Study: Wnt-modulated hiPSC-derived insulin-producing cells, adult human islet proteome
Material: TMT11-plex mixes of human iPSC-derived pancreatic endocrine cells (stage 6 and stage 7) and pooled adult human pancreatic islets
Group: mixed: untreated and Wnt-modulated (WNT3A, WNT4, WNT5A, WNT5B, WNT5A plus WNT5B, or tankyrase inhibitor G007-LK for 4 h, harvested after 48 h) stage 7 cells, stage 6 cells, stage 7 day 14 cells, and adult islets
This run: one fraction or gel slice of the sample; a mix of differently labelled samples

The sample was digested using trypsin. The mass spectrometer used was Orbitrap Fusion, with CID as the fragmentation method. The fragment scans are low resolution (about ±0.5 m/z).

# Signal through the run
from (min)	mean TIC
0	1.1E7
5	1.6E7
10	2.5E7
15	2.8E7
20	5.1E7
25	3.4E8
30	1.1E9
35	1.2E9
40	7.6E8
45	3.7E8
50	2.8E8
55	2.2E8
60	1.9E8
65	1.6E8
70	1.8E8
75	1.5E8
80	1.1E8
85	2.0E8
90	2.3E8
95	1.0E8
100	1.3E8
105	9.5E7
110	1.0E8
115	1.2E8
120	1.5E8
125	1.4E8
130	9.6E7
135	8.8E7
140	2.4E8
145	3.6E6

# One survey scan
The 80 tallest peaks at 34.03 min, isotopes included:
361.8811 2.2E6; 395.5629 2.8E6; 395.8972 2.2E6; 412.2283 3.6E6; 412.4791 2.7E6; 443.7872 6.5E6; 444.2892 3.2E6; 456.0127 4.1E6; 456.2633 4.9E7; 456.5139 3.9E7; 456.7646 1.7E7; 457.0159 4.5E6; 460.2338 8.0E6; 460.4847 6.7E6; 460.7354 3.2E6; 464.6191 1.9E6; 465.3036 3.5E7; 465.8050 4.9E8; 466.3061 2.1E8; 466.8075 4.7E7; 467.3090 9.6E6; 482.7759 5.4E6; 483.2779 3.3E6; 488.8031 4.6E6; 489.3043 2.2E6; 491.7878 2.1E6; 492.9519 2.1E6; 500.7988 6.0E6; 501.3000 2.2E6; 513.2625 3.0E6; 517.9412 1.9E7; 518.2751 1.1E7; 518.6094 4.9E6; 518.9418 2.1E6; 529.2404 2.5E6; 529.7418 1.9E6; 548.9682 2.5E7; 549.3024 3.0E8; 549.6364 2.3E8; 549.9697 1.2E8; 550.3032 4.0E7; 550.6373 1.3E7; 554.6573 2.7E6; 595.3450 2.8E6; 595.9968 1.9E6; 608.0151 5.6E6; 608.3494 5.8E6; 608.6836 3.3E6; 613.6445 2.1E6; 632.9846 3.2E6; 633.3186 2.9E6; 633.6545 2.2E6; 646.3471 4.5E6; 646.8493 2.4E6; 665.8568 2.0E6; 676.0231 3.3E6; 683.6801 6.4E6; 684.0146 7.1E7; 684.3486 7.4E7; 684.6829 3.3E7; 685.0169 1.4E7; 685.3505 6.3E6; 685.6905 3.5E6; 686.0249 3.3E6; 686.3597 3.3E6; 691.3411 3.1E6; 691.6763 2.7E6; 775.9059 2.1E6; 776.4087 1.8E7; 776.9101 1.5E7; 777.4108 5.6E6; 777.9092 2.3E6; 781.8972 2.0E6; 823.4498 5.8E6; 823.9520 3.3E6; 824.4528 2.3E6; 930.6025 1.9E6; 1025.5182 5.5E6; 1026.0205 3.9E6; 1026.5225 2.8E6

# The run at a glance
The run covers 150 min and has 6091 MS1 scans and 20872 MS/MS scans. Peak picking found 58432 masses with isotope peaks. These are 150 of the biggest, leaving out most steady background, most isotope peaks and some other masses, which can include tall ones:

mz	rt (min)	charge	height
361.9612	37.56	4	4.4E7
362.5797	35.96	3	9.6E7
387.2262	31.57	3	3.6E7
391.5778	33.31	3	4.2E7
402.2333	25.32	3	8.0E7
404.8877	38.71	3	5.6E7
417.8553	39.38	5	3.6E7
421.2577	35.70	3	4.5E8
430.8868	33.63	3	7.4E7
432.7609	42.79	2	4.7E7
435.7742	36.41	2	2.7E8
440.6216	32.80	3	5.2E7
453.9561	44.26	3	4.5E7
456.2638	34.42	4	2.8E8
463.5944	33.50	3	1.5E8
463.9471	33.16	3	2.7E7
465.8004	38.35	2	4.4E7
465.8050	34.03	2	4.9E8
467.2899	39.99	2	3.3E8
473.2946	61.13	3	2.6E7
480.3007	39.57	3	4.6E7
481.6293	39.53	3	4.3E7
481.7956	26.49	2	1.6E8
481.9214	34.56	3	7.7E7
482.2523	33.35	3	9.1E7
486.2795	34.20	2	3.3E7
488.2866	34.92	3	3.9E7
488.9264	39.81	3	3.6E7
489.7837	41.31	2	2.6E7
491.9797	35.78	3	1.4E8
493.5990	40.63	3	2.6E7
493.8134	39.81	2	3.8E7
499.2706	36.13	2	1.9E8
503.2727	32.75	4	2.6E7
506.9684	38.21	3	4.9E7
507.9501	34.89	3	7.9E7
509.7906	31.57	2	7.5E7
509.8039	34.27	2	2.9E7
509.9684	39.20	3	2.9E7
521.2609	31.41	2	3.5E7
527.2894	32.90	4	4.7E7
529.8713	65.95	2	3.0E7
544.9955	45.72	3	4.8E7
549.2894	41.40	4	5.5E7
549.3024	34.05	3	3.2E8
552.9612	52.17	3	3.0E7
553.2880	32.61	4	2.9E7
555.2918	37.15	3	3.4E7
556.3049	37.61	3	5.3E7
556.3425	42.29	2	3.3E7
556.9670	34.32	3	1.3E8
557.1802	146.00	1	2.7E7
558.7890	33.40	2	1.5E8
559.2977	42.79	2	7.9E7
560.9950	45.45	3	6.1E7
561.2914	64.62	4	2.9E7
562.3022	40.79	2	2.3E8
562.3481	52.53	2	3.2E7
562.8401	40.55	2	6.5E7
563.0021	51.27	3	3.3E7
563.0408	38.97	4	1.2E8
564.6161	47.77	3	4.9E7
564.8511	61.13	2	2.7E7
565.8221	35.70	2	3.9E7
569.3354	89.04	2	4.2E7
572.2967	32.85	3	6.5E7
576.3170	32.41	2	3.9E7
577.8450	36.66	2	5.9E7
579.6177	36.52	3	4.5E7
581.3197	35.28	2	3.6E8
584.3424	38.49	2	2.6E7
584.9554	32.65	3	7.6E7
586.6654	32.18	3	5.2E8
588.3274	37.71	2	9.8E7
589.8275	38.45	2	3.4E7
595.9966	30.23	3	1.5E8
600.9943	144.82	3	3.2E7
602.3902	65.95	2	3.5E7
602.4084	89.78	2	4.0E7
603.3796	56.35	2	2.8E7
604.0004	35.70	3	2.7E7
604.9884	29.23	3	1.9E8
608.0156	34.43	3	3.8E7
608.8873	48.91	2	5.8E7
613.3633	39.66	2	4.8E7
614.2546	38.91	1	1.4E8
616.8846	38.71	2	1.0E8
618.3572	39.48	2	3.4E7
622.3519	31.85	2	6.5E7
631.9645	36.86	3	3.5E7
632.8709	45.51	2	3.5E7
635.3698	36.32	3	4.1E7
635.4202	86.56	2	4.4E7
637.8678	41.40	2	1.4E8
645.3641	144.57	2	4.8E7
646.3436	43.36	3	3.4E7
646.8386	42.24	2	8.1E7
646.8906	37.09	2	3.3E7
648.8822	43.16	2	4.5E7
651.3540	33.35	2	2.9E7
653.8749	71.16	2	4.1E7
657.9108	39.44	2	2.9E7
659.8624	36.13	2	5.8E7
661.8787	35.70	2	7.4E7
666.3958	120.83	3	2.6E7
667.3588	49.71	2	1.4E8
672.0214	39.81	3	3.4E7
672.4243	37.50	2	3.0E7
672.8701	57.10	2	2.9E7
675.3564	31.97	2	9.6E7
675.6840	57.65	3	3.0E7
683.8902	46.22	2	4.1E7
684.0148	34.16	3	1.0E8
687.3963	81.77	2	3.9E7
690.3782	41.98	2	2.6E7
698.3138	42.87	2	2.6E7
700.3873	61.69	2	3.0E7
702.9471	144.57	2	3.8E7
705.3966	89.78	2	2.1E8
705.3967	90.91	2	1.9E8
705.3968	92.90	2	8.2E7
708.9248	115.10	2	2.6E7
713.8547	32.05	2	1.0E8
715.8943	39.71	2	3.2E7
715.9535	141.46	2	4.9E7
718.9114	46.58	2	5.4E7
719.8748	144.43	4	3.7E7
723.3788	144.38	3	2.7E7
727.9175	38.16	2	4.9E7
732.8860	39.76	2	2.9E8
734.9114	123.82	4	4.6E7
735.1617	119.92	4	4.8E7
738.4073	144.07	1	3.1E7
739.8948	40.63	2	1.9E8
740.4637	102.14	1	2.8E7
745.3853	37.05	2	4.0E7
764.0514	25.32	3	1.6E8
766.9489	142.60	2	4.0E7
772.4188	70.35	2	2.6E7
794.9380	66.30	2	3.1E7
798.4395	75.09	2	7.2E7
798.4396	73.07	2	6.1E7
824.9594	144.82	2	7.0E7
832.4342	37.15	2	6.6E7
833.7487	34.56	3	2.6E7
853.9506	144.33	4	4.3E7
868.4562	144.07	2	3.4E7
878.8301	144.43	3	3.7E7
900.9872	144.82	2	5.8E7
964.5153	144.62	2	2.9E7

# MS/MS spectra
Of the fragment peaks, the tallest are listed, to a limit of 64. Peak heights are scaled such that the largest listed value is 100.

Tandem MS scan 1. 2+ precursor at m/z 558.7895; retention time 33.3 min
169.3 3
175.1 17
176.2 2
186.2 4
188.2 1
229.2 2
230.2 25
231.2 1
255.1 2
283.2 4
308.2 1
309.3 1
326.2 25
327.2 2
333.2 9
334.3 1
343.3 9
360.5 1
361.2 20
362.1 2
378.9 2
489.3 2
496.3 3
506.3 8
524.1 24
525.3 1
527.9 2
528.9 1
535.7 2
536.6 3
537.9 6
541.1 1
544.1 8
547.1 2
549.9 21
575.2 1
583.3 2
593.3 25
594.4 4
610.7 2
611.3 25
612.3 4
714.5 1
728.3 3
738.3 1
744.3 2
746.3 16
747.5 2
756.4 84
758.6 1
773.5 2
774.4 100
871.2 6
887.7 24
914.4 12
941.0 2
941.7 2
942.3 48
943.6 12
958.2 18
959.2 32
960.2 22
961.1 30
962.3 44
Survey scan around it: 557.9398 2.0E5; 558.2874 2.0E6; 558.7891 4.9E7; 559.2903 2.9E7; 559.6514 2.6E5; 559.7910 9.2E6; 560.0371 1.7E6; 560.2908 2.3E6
Peak identities: 175.1: y1 | 229.2: y2-NH3 | 326.2: y3-NH3 | 333.2: a1 | 343.3: y3 | 361.2: b1 | 362.1: b1+i | 489.3: y4-NH3 | 496.3: a2 | 549.9: precursor-H2O(2+) | 593.3: y5 or b3-H2O | 611.3: b3 | 612.3: b3+i | 756.4: y6 | 774.4: b4 | 914.4: a6 | 942.3: b6
Peptide call: (+229.16)-MYSYPAR
Probability: 99%
From: Heterogeneous nuclear ribonucleoproteins C1/C2 (HNRNPC, P07910)

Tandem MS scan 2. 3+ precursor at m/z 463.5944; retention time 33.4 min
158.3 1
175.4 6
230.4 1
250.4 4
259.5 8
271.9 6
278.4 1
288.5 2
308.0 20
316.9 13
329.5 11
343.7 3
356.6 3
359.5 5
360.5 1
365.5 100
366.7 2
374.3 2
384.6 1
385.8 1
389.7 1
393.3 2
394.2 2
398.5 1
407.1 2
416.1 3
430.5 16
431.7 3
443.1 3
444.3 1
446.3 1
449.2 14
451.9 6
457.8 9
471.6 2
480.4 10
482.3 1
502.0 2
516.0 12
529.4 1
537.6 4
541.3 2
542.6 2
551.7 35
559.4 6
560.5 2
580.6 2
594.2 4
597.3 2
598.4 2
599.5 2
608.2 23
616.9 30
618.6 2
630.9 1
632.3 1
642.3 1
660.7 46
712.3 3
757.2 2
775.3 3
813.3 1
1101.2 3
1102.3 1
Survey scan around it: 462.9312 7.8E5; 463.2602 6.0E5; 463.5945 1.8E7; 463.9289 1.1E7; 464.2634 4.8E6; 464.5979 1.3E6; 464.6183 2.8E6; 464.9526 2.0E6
Peak identities: 175.4: y1 | 250.4: b2(2+) | 308.0: b3(2+) | 359.5: y3 | 360.5: y3+i | 365.5: b4(2+) | 407.1: b5-H2O(2+) | 416.1: b5(2+) | 430.5: y4 | 431.7: y4+i | 457.8: precursor-H2O(3+) | 480.4: b6(2+) | 516.0: b7(2+) | 551.7: b8(2+) | 559.4: y5 | 560.5: y5+i | 608.2: b9(2+) | 660.7: y6
Peptide call: (+229.16)-LRDDTEAAIR
Probability: 99%
From: Neurofilament medium polypeptide (NEFM, P07197)

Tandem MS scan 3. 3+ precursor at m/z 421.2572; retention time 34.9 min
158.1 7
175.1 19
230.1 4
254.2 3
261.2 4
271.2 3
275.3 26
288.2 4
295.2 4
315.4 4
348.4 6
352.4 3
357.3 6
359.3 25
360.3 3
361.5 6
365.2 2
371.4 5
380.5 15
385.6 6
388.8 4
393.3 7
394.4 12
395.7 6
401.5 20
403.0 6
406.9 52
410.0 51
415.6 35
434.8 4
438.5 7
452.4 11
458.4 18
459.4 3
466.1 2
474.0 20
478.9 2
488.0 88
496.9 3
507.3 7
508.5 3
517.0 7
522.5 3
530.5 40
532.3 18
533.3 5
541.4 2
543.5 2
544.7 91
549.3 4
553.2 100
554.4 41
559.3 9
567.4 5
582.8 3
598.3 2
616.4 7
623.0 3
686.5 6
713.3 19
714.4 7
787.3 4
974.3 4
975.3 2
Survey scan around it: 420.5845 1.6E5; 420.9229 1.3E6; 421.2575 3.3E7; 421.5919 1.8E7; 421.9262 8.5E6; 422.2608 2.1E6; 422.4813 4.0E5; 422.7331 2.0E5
Peak identities: 158.1: y1-NH3 | 175.1: y1 | 275.3: b2(2+) | 288.2: y2 | 352.4: b4(2+) | 357.3: y7(2+) | 359.3: y3 | 360.3: y3+i | 365.2: a1 | 393.3: b1 | 415.6: precursor-H2O(3+) | 452.4: b6(2+) | 458.4: y4 | 459.4: y4+i | 488.0: b7(2+) | 532.3: b2-NH3 | 533.3: b2-NH3+i | 541.4: y5-H2O | 544.7: b8(2+) | 549.3: b2 | 559.3: y5 | 616.4: y6 | 713.3: y7 | 714.4: y7+i
Peptide call: (+229.16)-YRPGTVALR
Probability: 99%
From: Histone H3.3 (H3-3A, P84243) (or a close relative)

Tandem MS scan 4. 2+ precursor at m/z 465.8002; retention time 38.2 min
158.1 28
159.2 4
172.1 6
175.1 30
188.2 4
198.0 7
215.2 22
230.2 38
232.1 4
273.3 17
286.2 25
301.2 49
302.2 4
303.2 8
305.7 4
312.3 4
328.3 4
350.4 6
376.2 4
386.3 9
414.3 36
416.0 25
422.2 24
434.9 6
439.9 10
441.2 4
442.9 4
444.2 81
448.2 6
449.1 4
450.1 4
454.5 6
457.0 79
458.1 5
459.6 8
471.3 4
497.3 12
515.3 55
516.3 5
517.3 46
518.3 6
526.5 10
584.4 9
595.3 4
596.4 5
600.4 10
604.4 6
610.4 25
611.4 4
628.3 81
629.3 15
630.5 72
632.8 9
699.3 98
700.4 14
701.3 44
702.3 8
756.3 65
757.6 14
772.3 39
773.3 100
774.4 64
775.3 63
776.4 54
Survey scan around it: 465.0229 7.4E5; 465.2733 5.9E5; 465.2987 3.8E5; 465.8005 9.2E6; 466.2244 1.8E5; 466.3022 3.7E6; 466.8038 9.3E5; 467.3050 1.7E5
Peak identities: 158.1: y1-NH3 | 175.1: y1 | 215.2: y2-NH3 | 232.1: y2 | 273.3: a1 | 286.2: y3-NH3 | 301.2: b1 | 303.2: y3 | 386.3: a2 | 414.3: b2 | 416.0: y4 | 457.0: precursor-H2O(2+) | 497.3: b3-H2O | 515.3: b3 | 516.3: b3+i | 517.3: y5 | 518.3: y5+i | 600.4: a4 | 610.4: b4-H2O | 611.4: b4-H2O+i | 628.3: b4 | 629.3: b4+i | 630.5: y6 | 699.3: b5 | 700.4: b5+i | 756.3: b6
Peptide call: (+229.16)-AITIAGR
Probability: 99%
From: Dihydropyrimidinase-related protein 1 (CRMP1, Q14194)

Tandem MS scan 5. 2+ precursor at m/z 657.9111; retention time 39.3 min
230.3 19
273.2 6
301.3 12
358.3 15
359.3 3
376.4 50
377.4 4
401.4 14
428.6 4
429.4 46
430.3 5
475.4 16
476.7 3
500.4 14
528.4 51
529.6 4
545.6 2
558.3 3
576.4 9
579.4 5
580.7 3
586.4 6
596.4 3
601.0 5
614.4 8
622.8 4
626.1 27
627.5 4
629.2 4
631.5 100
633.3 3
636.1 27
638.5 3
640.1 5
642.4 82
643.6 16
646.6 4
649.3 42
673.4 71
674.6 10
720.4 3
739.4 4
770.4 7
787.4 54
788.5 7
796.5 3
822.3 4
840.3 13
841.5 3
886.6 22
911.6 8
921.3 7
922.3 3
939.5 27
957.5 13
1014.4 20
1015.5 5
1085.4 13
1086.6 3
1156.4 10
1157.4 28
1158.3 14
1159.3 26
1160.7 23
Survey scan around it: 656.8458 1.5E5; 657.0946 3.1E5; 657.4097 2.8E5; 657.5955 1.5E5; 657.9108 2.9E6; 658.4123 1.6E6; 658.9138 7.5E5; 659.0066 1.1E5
Peak identities: 273.2: a1 | 301.3: b1 | 358.3: b2 or y1-H2O | 376.4: y1 | 377.4: y1+i | 401.4: a3 | 429.4: b3 | 430.3: b3+i | 475.4: y2 | 500.4: a4 | 528.4: b4 | 529.6: b4+i | 558.3: y3-H2O | 576.4: y3 | 614.4: a5 | 642.4: b5 | 649.3: precursor-H2O(2+) | 673.4: y4 | 739.4: b6 | 787.4: y5 | 788.5: y5+i | 822.3: b7-H2O | 840.3: b7 | 841.5: b7+i | 886.6: y6 | 911.6: a8 | 939.5: b8 | 957.5: y7
Peptide call: (+229.16)-AGAVNPTVK(+229.16)
Probability: 99%
From: Dipeptidyl peptidase 4 (DPP4, P27487)

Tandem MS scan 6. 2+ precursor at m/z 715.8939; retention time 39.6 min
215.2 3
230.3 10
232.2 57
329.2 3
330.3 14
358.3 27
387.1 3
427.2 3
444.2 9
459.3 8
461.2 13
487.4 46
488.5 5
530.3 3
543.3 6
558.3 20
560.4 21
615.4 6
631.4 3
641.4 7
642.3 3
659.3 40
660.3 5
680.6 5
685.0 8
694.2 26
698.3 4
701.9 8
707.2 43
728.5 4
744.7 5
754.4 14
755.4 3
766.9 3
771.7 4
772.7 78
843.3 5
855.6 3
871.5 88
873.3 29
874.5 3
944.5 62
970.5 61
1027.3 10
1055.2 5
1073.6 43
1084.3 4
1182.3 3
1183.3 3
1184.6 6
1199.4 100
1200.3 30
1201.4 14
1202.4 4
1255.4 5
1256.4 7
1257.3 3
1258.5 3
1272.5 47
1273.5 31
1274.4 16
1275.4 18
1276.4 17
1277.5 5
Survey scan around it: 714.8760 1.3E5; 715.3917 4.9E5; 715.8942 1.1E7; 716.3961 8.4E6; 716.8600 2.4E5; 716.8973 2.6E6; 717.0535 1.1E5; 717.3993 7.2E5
Peak identities: 215.2: y2-NH3 | 232.2: y2 | 329.2: y3-H2O | 330.3: a1 | 358.3: b1 | 387.1: y4-NH3 | 444.2: y5-NH3 | 459.3: a2 | 461.2: y5 | 487.4: b2 | 488.5: b2+i | 530.3: a3 | 543.3: y6-NH3 | 558.3: b3 | 560.4: y6 | 631.4: a4 | 659.3: y7 or b4 | 707.2: precursor-H2O(2+) | 754.4: b5-H2O or y8-H2O | 772.7: y8 or b5 | 855.6: y9-H2O | 871.5: b6 | 873.3: y9 | 944.5: y10 | 970.5: b7 | 1073.6: y11
Peptide call: (+229.16)-QEATLVVGGDGR
Probability: 99%
From: Phosphoglucomutase-1 (PGM1, P36871)

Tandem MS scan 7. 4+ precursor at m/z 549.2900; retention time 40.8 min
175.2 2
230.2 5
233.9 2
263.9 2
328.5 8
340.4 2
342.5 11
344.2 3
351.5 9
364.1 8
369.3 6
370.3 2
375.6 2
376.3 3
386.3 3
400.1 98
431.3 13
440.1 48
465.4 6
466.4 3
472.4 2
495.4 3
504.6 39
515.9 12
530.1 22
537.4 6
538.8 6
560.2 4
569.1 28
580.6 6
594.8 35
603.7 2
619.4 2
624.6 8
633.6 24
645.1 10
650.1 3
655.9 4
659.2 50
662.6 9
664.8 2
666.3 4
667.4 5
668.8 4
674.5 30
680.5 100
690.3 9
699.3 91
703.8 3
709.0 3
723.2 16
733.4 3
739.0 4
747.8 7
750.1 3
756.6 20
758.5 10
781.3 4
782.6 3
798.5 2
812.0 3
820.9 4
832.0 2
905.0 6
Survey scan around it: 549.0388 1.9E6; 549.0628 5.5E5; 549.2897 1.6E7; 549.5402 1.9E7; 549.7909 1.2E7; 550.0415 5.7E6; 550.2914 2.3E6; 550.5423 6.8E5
Peak identities: 175.2: y1 | 342.5: b4(2+) | 386.3: b1 | 400.1: b5(2+) | 440.1: y5(2+) | 504.6: y10(3+) or y6(2+) | 530.1: b7(2+) | 537.4: b3-NH3 | 569.1: y7(2+) | 594.8: b8(2+) | 633.6: y8(2+) | 659.2: b9(2+) | 674.5: b13(3+) | 699.3: y9(2+) | 723.2: b10(2+) | 756.6: y10(2+) | 758.5: b11(2+) | 798.5: b5 | 820.9: y11(2+) | 832.0: b12(2+) | 905.0: y13(2+)
Peptide call: (+229.16)-RPAEDMEEEQAFK(+229.16)R
Probability: 99%
From: Isoform 2 of Heterogeneous nuclear ribonucleoprotein K (HNRNPK, P61978-2) (or a close relative)

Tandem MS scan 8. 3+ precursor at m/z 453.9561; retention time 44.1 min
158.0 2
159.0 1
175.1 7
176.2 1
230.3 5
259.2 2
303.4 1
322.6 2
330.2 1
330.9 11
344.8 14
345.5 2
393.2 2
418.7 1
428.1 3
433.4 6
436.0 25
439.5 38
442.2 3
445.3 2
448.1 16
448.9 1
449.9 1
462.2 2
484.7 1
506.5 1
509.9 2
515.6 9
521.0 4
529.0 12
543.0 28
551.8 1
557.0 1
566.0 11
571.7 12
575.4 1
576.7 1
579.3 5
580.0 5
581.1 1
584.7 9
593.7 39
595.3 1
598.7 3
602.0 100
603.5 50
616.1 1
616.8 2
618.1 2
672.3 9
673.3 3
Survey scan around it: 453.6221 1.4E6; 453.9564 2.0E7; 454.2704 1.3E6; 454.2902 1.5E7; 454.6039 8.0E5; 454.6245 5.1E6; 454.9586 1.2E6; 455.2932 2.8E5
Peak identities: 175.1: y1 | 330.9: b1 | 344.8: b2(2+) | 393.2: b3(2+) | 448.1: precursor-H2O(3+) | 515.6: y6(2+) | 543.0: b5(2+) | 584.7: b6-H2O(2+) or b6-NH3(2+) | 593.7: b6(2+) | 672.3: y5 | 673.3: y5+i
Peptide call: (+229.16)-TK(+229.16)PIWTR
Probability: 99%
From: Heat shock protein HSP 90-beta (HSP90AB1, P08238) (or a close relative)

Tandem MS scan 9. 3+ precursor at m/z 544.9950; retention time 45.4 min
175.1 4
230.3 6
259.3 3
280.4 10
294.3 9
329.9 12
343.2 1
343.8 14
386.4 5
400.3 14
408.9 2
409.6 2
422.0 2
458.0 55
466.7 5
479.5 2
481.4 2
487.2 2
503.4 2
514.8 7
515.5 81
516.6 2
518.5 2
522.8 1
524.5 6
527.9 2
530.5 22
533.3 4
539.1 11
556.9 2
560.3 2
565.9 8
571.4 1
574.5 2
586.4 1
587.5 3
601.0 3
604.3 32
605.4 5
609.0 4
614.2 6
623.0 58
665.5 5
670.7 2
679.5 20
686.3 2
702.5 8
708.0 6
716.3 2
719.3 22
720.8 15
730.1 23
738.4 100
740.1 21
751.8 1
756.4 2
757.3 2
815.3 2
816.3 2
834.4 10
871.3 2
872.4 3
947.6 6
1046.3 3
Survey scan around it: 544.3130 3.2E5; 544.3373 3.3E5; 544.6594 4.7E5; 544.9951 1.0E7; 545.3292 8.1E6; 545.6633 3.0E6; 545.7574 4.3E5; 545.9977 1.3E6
Peak identities: 175.1: y1 | 294.3: b1(2+) or y5-NH3(2+) | 343.8: b2(2+) | 400.3: b3(2+) | 458.0: b4(2+) | 515.5: b5(2+) | 539.1: precursor-H2O(3+) | 556.9: b6-H2O(2+) | 565.9: b6(2+) | 587.5: b1 | 604.3: y5 | 605.4: y5+i | 623.0: b7(2+) | 679.5: b8(2+) | 719.3: y6 | 720.8: b9-H2O(2+) | 730.1: b9(2+) | 834.4: y7 | 947.6: y8
Peptide call: (+229.16)-K(+229.16)VIDDTNITR
Probability: 99%
From: Keratin, type I cytoskeletal 18 (KRT18, P05783) (or a close relative)

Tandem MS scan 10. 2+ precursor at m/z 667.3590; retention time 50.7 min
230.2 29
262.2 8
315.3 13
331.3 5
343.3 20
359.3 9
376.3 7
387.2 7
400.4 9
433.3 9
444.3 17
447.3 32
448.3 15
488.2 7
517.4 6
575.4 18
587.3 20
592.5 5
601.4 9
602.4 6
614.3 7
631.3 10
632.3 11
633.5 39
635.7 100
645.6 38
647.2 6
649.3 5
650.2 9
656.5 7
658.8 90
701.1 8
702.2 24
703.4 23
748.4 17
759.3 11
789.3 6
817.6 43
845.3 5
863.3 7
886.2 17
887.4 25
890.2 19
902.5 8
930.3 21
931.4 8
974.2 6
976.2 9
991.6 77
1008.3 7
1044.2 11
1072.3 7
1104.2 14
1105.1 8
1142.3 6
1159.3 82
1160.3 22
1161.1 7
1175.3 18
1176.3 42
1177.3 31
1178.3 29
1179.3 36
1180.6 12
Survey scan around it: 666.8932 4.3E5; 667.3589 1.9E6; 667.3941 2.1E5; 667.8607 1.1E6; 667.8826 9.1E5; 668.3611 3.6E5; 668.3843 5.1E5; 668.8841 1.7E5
Peak identities: 315.3: a1 | 343.3: b1 | 387.2: y3-NH3 | 444.3: b2 | 517.4: y4 | 575.4: b3 | 614.3: y5-NH3 | 631.3: y5 | 658.8: precursor-H2O(2+) | 759.3: y6 | 817.6: b5 | 890.2: y7 | 902.5: a6 | 991.6: y8
Peptide call: (+229.16)-ITMQNLNDR
Probability: 50%
Competing matches: (+229.16)-LTMQNLNDR 50%
From: Keratin, type I cytoskeletal 19 (KRT19, P08727) (or a close relative)

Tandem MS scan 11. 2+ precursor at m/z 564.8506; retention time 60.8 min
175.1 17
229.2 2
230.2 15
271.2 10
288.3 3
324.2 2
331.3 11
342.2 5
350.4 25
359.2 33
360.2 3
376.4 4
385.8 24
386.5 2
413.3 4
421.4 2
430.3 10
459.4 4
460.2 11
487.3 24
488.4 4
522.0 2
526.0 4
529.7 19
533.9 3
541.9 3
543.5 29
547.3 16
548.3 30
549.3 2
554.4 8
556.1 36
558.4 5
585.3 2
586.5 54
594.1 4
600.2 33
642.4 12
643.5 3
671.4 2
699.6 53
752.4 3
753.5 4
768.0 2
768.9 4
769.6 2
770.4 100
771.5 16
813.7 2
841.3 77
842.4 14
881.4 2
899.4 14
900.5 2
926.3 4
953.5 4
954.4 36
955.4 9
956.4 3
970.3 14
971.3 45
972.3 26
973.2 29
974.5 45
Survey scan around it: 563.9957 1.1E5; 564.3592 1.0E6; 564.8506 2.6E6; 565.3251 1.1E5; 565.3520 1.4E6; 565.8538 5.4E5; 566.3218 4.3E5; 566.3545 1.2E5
Peak identities: 175.1: y1 | 271.2: y2-NH3 | 288.3: y2 | 331.3: a1 | 342.2: y3-NH3 | 359.2: y3 or b1 | 385.8: y7(2+) | 413.3: y4-NH3 | 430.3: y4 | 459.4: a2 | 487.3: b2 | 488.4: b2+i | 543.5: y5 | 556.1: precursor-H2O(2+) | 558.4: a3 | 586.5: b3 | 642.4: y6 | 643.5: y6+i | 699.6: b4 | 770.4: y7 | 771.5: y7+i | 841.3: b6 | 842.4: b6+i | 954.4: b7 | 955.4: b7+i
Peptide call: (+229.16)-EQVIAALR
Probability: 99%
From: UV excision repair protein RAD23 homolog B (RAD23B, P54727)

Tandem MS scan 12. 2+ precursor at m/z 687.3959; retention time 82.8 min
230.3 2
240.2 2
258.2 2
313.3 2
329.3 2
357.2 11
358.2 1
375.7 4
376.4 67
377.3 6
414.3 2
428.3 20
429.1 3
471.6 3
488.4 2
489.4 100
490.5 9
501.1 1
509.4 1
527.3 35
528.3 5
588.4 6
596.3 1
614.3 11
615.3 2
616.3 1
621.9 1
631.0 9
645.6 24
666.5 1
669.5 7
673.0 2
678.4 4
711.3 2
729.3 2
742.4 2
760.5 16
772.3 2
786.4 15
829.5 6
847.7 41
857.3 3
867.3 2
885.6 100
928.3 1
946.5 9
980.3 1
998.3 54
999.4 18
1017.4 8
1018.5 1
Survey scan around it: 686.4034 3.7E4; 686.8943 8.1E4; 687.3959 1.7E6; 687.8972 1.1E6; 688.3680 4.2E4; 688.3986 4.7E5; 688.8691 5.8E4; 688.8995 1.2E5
Peak identities: 240.2: b3-H2O | 258.2: b3 | 357.2: b4 | 358.2: b4+i | 376.4: y1 | 377.3: y1+i | 428.3: b5 | 429.1: b5+i | 471.6: y2-H2O | 489.4: y2 | 490.5: y2+i | 527.3: b6 | 528.3: b6+i | 588.4: y3 | 614.3: b7 | 615.3: b7+i | 631.0: y11(2+) | 645.6: y4 | 678.4: precursor-H2O(2+) | 760.5: y5 | 786.4: b9 | 829.5: y6-H2O | 847.7: y6 | 885.6: b10 | 946.5: y7 | 998.3: b11 | 999.4: b11+i | 1017.4: y8 | 1018.5: y8+i
Peptide call: (+42.01)-ASGVAVSDGVIK(+229.16)
Probability: 99%
From: Cofilin-1 (CFL1, P23528)

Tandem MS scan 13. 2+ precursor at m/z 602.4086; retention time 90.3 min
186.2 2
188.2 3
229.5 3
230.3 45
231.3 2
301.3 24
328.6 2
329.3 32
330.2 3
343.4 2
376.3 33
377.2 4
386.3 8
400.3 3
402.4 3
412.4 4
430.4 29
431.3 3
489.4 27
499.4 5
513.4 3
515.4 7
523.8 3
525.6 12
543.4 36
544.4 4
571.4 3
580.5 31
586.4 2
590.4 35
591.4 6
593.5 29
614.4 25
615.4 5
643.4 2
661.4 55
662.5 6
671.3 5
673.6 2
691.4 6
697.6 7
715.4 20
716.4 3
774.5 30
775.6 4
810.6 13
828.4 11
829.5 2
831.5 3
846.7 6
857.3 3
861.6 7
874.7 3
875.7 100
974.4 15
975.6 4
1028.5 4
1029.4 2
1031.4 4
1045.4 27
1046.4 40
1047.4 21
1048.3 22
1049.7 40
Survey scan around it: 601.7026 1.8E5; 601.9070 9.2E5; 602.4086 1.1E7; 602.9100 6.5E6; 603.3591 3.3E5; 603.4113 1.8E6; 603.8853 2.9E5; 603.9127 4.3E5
Peak identities: 301.3: a1 | 329.3: b1 | 376.3: y1 | 377.2: y1+i | 402.4: a2 | 412.4: b2-H2O | 430.4: b2 | 431.3: b2+i | 489.4: y2 | 515.4: a3 | 543.4: b3 | 544.4: b3+i | 586.4: a4 | 590.4: y3 | 591.4: y3+i | 593.5: precursor-H2O(2+) | 614.4: b4 | 615.4: b4+i | 643.4: y4-H2O | 661.4: y4 | 662.5: y4+i | 715.4: b5 | 716.4: b5+i | 774.5: y5 | 775.6: y5+i | 810.6: b6-H2O | 875.7: y6
Peptide call: (+229.16)-VTLATLK(+229.16)
Probability: 99%
From: Nucleophosmin (NPM1, P06748)

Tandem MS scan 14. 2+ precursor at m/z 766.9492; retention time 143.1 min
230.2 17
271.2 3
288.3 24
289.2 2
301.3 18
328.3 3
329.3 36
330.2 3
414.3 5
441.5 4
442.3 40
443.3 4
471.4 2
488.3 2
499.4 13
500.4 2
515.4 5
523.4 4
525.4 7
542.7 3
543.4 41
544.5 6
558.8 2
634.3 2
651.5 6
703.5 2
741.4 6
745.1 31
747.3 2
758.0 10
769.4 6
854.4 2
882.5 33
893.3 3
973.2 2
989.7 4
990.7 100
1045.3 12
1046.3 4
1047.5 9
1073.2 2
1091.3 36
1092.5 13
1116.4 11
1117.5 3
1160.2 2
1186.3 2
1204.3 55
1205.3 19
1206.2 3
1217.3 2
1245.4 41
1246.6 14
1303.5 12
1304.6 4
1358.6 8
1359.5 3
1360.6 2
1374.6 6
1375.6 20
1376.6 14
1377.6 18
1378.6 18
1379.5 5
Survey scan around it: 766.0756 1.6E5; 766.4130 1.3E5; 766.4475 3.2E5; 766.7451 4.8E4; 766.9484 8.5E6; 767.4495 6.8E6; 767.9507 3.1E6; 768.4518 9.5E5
Peak identities: 271.2: y2-NH3 | 288.3: y2 | 301.3: a1 | 329.3: b1 | 414.3: a2 | 442.3: b2 | 443.3: b2+i | 471.4: y4-NH3 | 488.3: y4 | 515.4: a3 | 525.4: b3-H2O | 543.4: b3 | 544.5: b3+i | 651.5: y5 | 741.4: a5 | 747.3: y6-NH3 | 758.0: precursor-H2O(2+) | 769.4: b5 | 882.5: b6 | 893.3: y7 | 990.7: y8 | 1045.3: b7 | 1046.3: b7+i | 1091.3: y9 | 1092.5: y9+i | 1116.4: b8 | 1117.5: b8+i | 1204.3: y10 | 1205.3: y10+i | 1245.4: b9 | 1246.6: b9+i | 1358.6: b10 | 1359.5: b10+i
Peptide call: (+229.16)-VLTPELYAELR
Probability: 99%
From: Creatine kinase B-type (CKB, P12277)

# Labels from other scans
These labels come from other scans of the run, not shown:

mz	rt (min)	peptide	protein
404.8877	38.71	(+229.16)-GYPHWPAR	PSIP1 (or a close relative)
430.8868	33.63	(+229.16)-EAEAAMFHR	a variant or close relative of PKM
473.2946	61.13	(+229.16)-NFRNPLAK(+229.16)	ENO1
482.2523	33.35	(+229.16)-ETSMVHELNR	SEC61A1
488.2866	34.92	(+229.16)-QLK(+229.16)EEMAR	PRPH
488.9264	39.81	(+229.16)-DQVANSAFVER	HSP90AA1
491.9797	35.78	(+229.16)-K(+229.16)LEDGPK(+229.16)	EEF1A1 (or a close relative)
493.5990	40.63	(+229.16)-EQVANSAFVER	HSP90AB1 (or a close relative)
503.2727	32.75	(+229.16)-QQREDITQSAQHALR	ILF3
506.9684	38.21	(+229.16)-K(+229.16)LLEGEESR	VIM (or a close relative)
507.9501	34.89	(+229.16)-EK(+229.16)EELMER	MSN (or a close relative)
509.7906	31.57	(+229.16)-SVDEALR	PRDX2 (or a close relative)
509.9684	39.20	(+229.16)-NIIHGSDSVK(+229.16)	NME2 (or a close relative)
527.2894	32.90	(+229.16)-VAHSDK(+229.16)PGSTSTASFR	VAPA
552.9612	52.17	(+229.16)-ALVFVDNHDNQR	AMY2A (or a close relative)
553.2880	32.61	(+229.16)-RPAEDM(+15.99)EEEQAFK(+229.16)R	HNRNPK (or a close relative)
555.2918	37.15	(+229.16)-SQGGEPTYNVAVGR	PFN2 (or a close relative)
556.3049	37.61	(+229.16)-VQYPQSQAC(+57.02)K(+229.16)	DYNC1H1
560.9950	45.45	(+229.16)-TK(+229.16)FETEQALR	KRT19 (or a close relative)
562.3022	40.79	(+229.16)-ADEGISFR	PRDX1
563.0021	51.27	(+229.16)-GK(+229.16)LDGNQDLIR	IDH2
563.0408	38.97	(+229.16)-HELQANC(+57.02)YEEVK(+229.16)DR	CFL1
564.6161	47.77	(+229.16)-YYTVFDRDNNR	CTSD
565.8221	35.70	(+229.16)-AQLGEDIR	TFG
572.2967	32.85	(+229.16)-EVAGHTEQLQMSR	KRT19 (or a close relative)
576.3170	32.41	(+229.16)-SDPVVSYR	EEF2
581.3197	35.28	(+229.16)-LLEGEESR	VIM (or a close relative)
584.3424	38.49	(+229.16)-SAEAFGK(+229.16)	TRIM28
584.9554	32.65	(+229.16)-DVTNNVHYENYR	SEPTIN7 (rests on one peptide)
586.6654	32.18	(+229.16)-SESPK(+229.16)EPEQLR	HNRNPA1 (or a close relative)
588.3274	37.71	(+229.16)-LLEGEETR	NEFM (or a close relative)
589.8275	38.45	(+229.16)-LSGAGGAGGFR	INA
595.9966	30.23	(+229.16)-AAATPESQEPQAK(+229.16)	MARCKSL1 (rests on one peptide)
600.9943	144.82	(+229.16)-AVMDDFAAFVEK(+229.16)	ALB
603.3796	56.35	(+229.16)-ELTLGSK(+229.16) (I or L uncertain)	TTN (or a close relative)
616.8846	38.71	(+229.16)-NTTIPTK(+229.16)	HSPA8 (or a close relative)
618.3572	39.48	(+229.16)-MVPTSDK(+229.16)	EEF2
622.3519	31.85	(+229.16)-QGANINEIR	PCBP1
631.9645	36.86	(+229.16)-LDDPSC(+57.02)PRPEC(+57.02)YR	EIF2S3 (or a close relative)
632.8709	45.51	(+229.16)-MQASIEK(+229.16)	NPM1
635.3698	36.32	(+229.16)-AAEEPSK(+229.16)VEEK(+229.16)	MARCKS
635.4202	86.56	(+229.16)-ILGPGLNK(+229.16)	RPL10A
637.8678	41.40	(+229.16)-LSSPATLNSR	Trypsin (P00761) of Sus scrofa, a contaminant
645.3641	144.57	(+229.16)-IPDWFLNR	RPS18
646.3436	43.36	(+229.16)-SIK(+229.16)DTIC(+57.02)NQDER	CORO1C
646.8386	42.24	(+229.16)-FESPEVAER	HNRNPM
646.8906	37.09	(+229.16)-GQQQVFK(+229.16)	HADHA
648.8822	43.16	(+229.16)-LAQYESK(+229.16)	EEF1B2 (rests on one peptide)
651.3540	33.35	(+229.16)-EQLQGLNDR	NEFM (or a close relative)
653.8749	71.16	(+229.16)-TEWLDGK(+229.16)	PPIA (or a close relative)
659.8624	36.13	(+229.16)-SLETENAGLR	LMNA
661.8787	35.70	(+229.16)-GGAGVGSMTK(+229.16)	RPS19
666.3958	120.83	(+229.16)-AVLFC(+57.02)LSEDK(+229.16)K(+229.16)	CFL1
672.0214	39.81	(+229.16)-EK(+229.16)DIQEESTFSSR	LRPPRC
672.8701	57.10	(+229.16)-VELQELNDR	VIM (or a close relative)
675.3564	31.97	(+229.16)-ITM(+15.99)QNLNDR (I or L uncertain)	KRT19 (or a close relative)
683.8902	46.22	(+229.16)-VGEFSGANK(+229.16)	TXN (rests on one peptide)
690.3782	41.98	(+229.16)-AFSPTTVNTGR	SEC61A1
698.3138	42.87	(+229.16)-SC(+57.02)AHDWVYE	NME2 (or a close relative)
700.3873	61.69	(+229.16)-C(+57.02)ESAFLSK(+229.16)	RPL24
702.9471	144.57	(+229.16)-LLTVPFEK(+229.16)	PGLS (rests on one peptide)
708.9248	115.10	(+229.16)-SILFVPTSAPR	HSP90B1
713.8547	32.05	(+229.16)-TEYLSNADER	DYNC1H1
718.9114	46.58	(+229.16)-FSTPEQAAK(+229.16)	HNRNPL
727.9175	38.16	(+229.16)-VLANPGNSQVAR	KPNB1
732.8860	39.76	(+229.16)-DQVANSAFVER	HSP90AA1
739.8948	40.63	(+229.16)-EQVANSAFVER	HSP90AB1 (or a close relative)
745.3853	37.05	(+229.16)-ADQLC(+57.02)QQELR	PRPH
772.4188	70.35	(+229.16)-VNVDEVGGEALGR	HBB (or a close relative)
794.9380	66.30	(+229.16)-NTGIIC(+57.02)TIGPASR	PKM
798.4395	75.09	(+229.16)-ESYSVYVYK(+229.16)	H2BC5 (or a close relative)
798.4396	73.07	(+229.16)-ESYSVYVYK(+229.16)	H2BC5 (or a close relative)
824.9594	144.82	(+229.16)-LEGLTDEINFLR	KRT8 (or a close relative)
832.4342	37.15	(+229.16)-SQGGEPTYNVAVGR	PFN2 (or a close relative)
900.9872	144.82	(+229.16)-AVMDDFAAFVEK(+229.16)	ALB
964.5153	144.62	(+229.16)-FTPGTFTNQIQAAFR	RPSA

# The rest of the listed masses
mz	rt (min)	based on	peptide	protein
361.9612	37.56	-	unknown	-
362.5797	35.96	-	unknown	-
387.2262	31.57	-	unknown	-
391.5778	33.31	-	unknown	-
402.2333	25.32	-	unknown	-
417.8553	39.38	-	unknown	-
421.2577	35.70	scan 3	(+229.16)-YRPGTVALR	H3-3A (or a close relative)
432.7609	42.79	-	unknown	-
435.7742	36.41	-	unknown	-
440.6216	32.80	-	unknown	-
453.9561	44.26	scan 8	(+229.16)-TK(+229.16)PIWTR	HSP90AB1 (or a close relative)
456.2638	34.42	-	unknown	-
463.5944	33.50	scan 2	(+229.16)-LRDDTEAAIR	NEFM
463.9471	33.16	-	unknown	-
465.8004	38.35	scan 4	(+229.16)-AITIAGR	CRMP1
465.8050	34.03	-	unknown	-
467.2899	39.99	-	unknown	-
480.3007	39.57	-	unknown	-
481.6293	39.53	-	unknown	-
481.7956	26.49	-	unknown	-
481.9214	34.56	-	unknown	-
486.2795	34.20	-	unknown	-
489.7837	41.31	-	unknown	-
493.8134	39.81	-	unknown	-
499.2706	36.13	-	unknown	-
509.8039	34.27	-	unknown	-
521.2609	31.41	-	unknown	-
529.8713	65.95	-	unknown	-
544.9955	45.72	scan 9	(+229.16)-K(+229.16)VIDDTNITR	KRT18 (or a close relative)
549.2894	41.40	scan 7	(+229.16)-RPAEDMEEEQAFK(+229.16)R	HNRNPK (or a close relative)
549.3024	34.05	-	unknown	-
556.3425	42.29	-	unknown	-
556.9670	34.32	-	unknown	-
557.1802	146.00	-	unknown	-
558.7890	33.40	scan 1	(+229.16)-MYSYPAR	HNRNPC
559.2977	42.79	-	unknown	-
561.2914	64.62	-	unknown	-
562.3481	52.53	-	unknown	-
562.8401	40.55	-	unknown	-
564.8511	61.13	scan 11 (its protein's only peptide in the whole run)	(+229.16)-EQVIAALR	RAD23B (rests on one peptide)
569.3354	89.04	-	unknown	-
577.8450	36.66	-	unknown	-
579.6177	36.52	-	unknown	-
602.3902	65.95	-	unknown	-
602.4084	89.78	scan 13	(+229.16)-VTLATLK(+229.16)	NPM1
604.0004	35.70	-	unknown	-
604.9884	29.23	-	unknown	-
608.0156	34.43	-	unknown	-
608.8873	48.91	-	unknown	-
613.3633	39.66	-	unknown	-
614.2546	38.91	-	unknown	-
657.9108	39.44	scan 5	(+229.16)-AGAVNPTVK(+229.16)	DPP4
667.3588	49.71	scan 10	(+229.16)-ITMQNLNDR (I or L uncertain)	KRT19 (or a close relative)
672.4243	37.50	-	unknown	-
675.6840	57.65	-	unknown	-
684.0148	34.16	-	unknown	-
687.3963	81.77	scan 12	(+42.01)-ASGVAVSDGVIK(+229.16)	CFL1
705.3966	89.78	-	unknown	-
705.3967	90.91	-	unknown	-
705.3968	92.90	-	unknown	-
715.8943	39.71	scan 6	(+229.16)-QEATLVVGGDGR	PGM1
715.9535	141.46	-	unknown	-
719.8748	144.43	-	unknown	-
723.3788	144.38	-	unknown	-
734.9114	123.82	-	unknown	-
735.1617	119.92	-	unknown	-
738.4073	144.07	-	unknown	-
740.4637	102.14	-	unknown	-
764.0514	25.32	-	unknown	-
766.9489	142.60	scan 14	(+229.16)-VLTPELYAELR	CKB
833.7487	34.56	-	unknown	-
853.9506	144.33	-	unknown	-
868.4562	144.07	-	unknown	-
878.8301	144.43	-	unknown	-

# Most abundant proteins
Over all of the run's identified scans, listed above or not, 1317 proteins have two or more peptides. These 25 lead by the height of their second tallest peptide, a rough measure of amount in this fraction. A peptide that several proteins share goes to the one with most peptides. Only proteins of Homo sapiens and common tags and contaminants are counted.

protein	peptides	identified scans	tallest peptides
Neurofilament medium polypeptide (NEFM, P07197)	8	8	1.5E8 9.8E7 2.9E7
Keratin, type I cytoskeletal 19 (KRT19, P08727)	7	20	1.4E8 6.5E7 6.1E7
Keratin, type II cytoskeletal 8 (KRT8, P05787)	8	12	7.0E7 5.9E7 6.8E6
Cytoplasmic dynein 1 heavy chain 1 (DYNC1H1, Q14204)	20	24	1.0E8 5.3E7 6.8E6
Vimentin (VIM, P08670)	11	14	3.6E8 4.9E7 2.9E7
Heat shock protein HSP 90-beta (HSP90AB1, P08238)	12	14	1.9E8 4.5E7 1.0E7
Peptidyl-prolyl cis-trans isomerase A (PPIA, P62937)	2	4	1.1E8 4.1E7
Cofilin-1 (CFL1, P23528)	6	9	1.2E8 3.9E7 2.6E7
Peripherin (PRPH, P41219)	4	4	4.0E7 3.9E7 1.1E6
Nucleophosmin (NPM1, P06748)	2	3	4.0E7 3.5E7
Elongation factor 2 (EEF2, P13639)	7	8	3.9E7 3.4E7 4.3E6
Pyruvate kinase PKM (PKM, P14618)	7	15	7.4E7 3.1E7 9.1E6
Nucleoside diphosphate kinase B (NME2, P22392) (or a close relative)	5	5	4.2E7 2.9E7 2.6E7
Protein transport protein Sec61 subunit alpha isoform 1 (SEC61A1, P61619)	3	9	9.1E7 2.6E7 6.0E6
Keratin, type I cytoskeletal 18 (KRT18, P05783)	11	12	4.8E7 2.2E7 6.1E6
Interleukin enhancer-binding factor 3 (ILF3, Q12906)	5	5	2.6E7 1.9E7 2.0E5
Staphylococcal nuclease domain-containing protein 1 (SND1, Q7KZF4)	5	5	2.0E7 1.9E7 1.4E7
Prelamin-A/C (LMNA, P02545)	8	8	5.8E7 1.8E7 5.4E6
Dihydropyrimidinase-related protein 1 (CRMP1, Q14194)	5	5	4.4E7 1.7E7 1.6E5
Heterogeneous nuclear ribonucleoprotein M (HNRNPM, P52272)	8	11	8.1E7 1.6E7 9.2E6
Cathepsin D (CTSD, P07339)	6	14	4.9E7 1.5E7 2.6E6
Albumin (ALB, P02768)	14	25	3.2E7 1.4E7 6.7E6
Endoplasmin (HSP90B1, P14625)	10	16	2.6E7 1.3E7 1.0E7
Small ribosomal subunit protein uS13 (RPS18, P62269)	3	3	4.8E7 1.3E7 5.0E6
Collagen alpha-1(II) chain (COL2A1, P02458)	11	18	2.1E7 1.2E7 7.8E6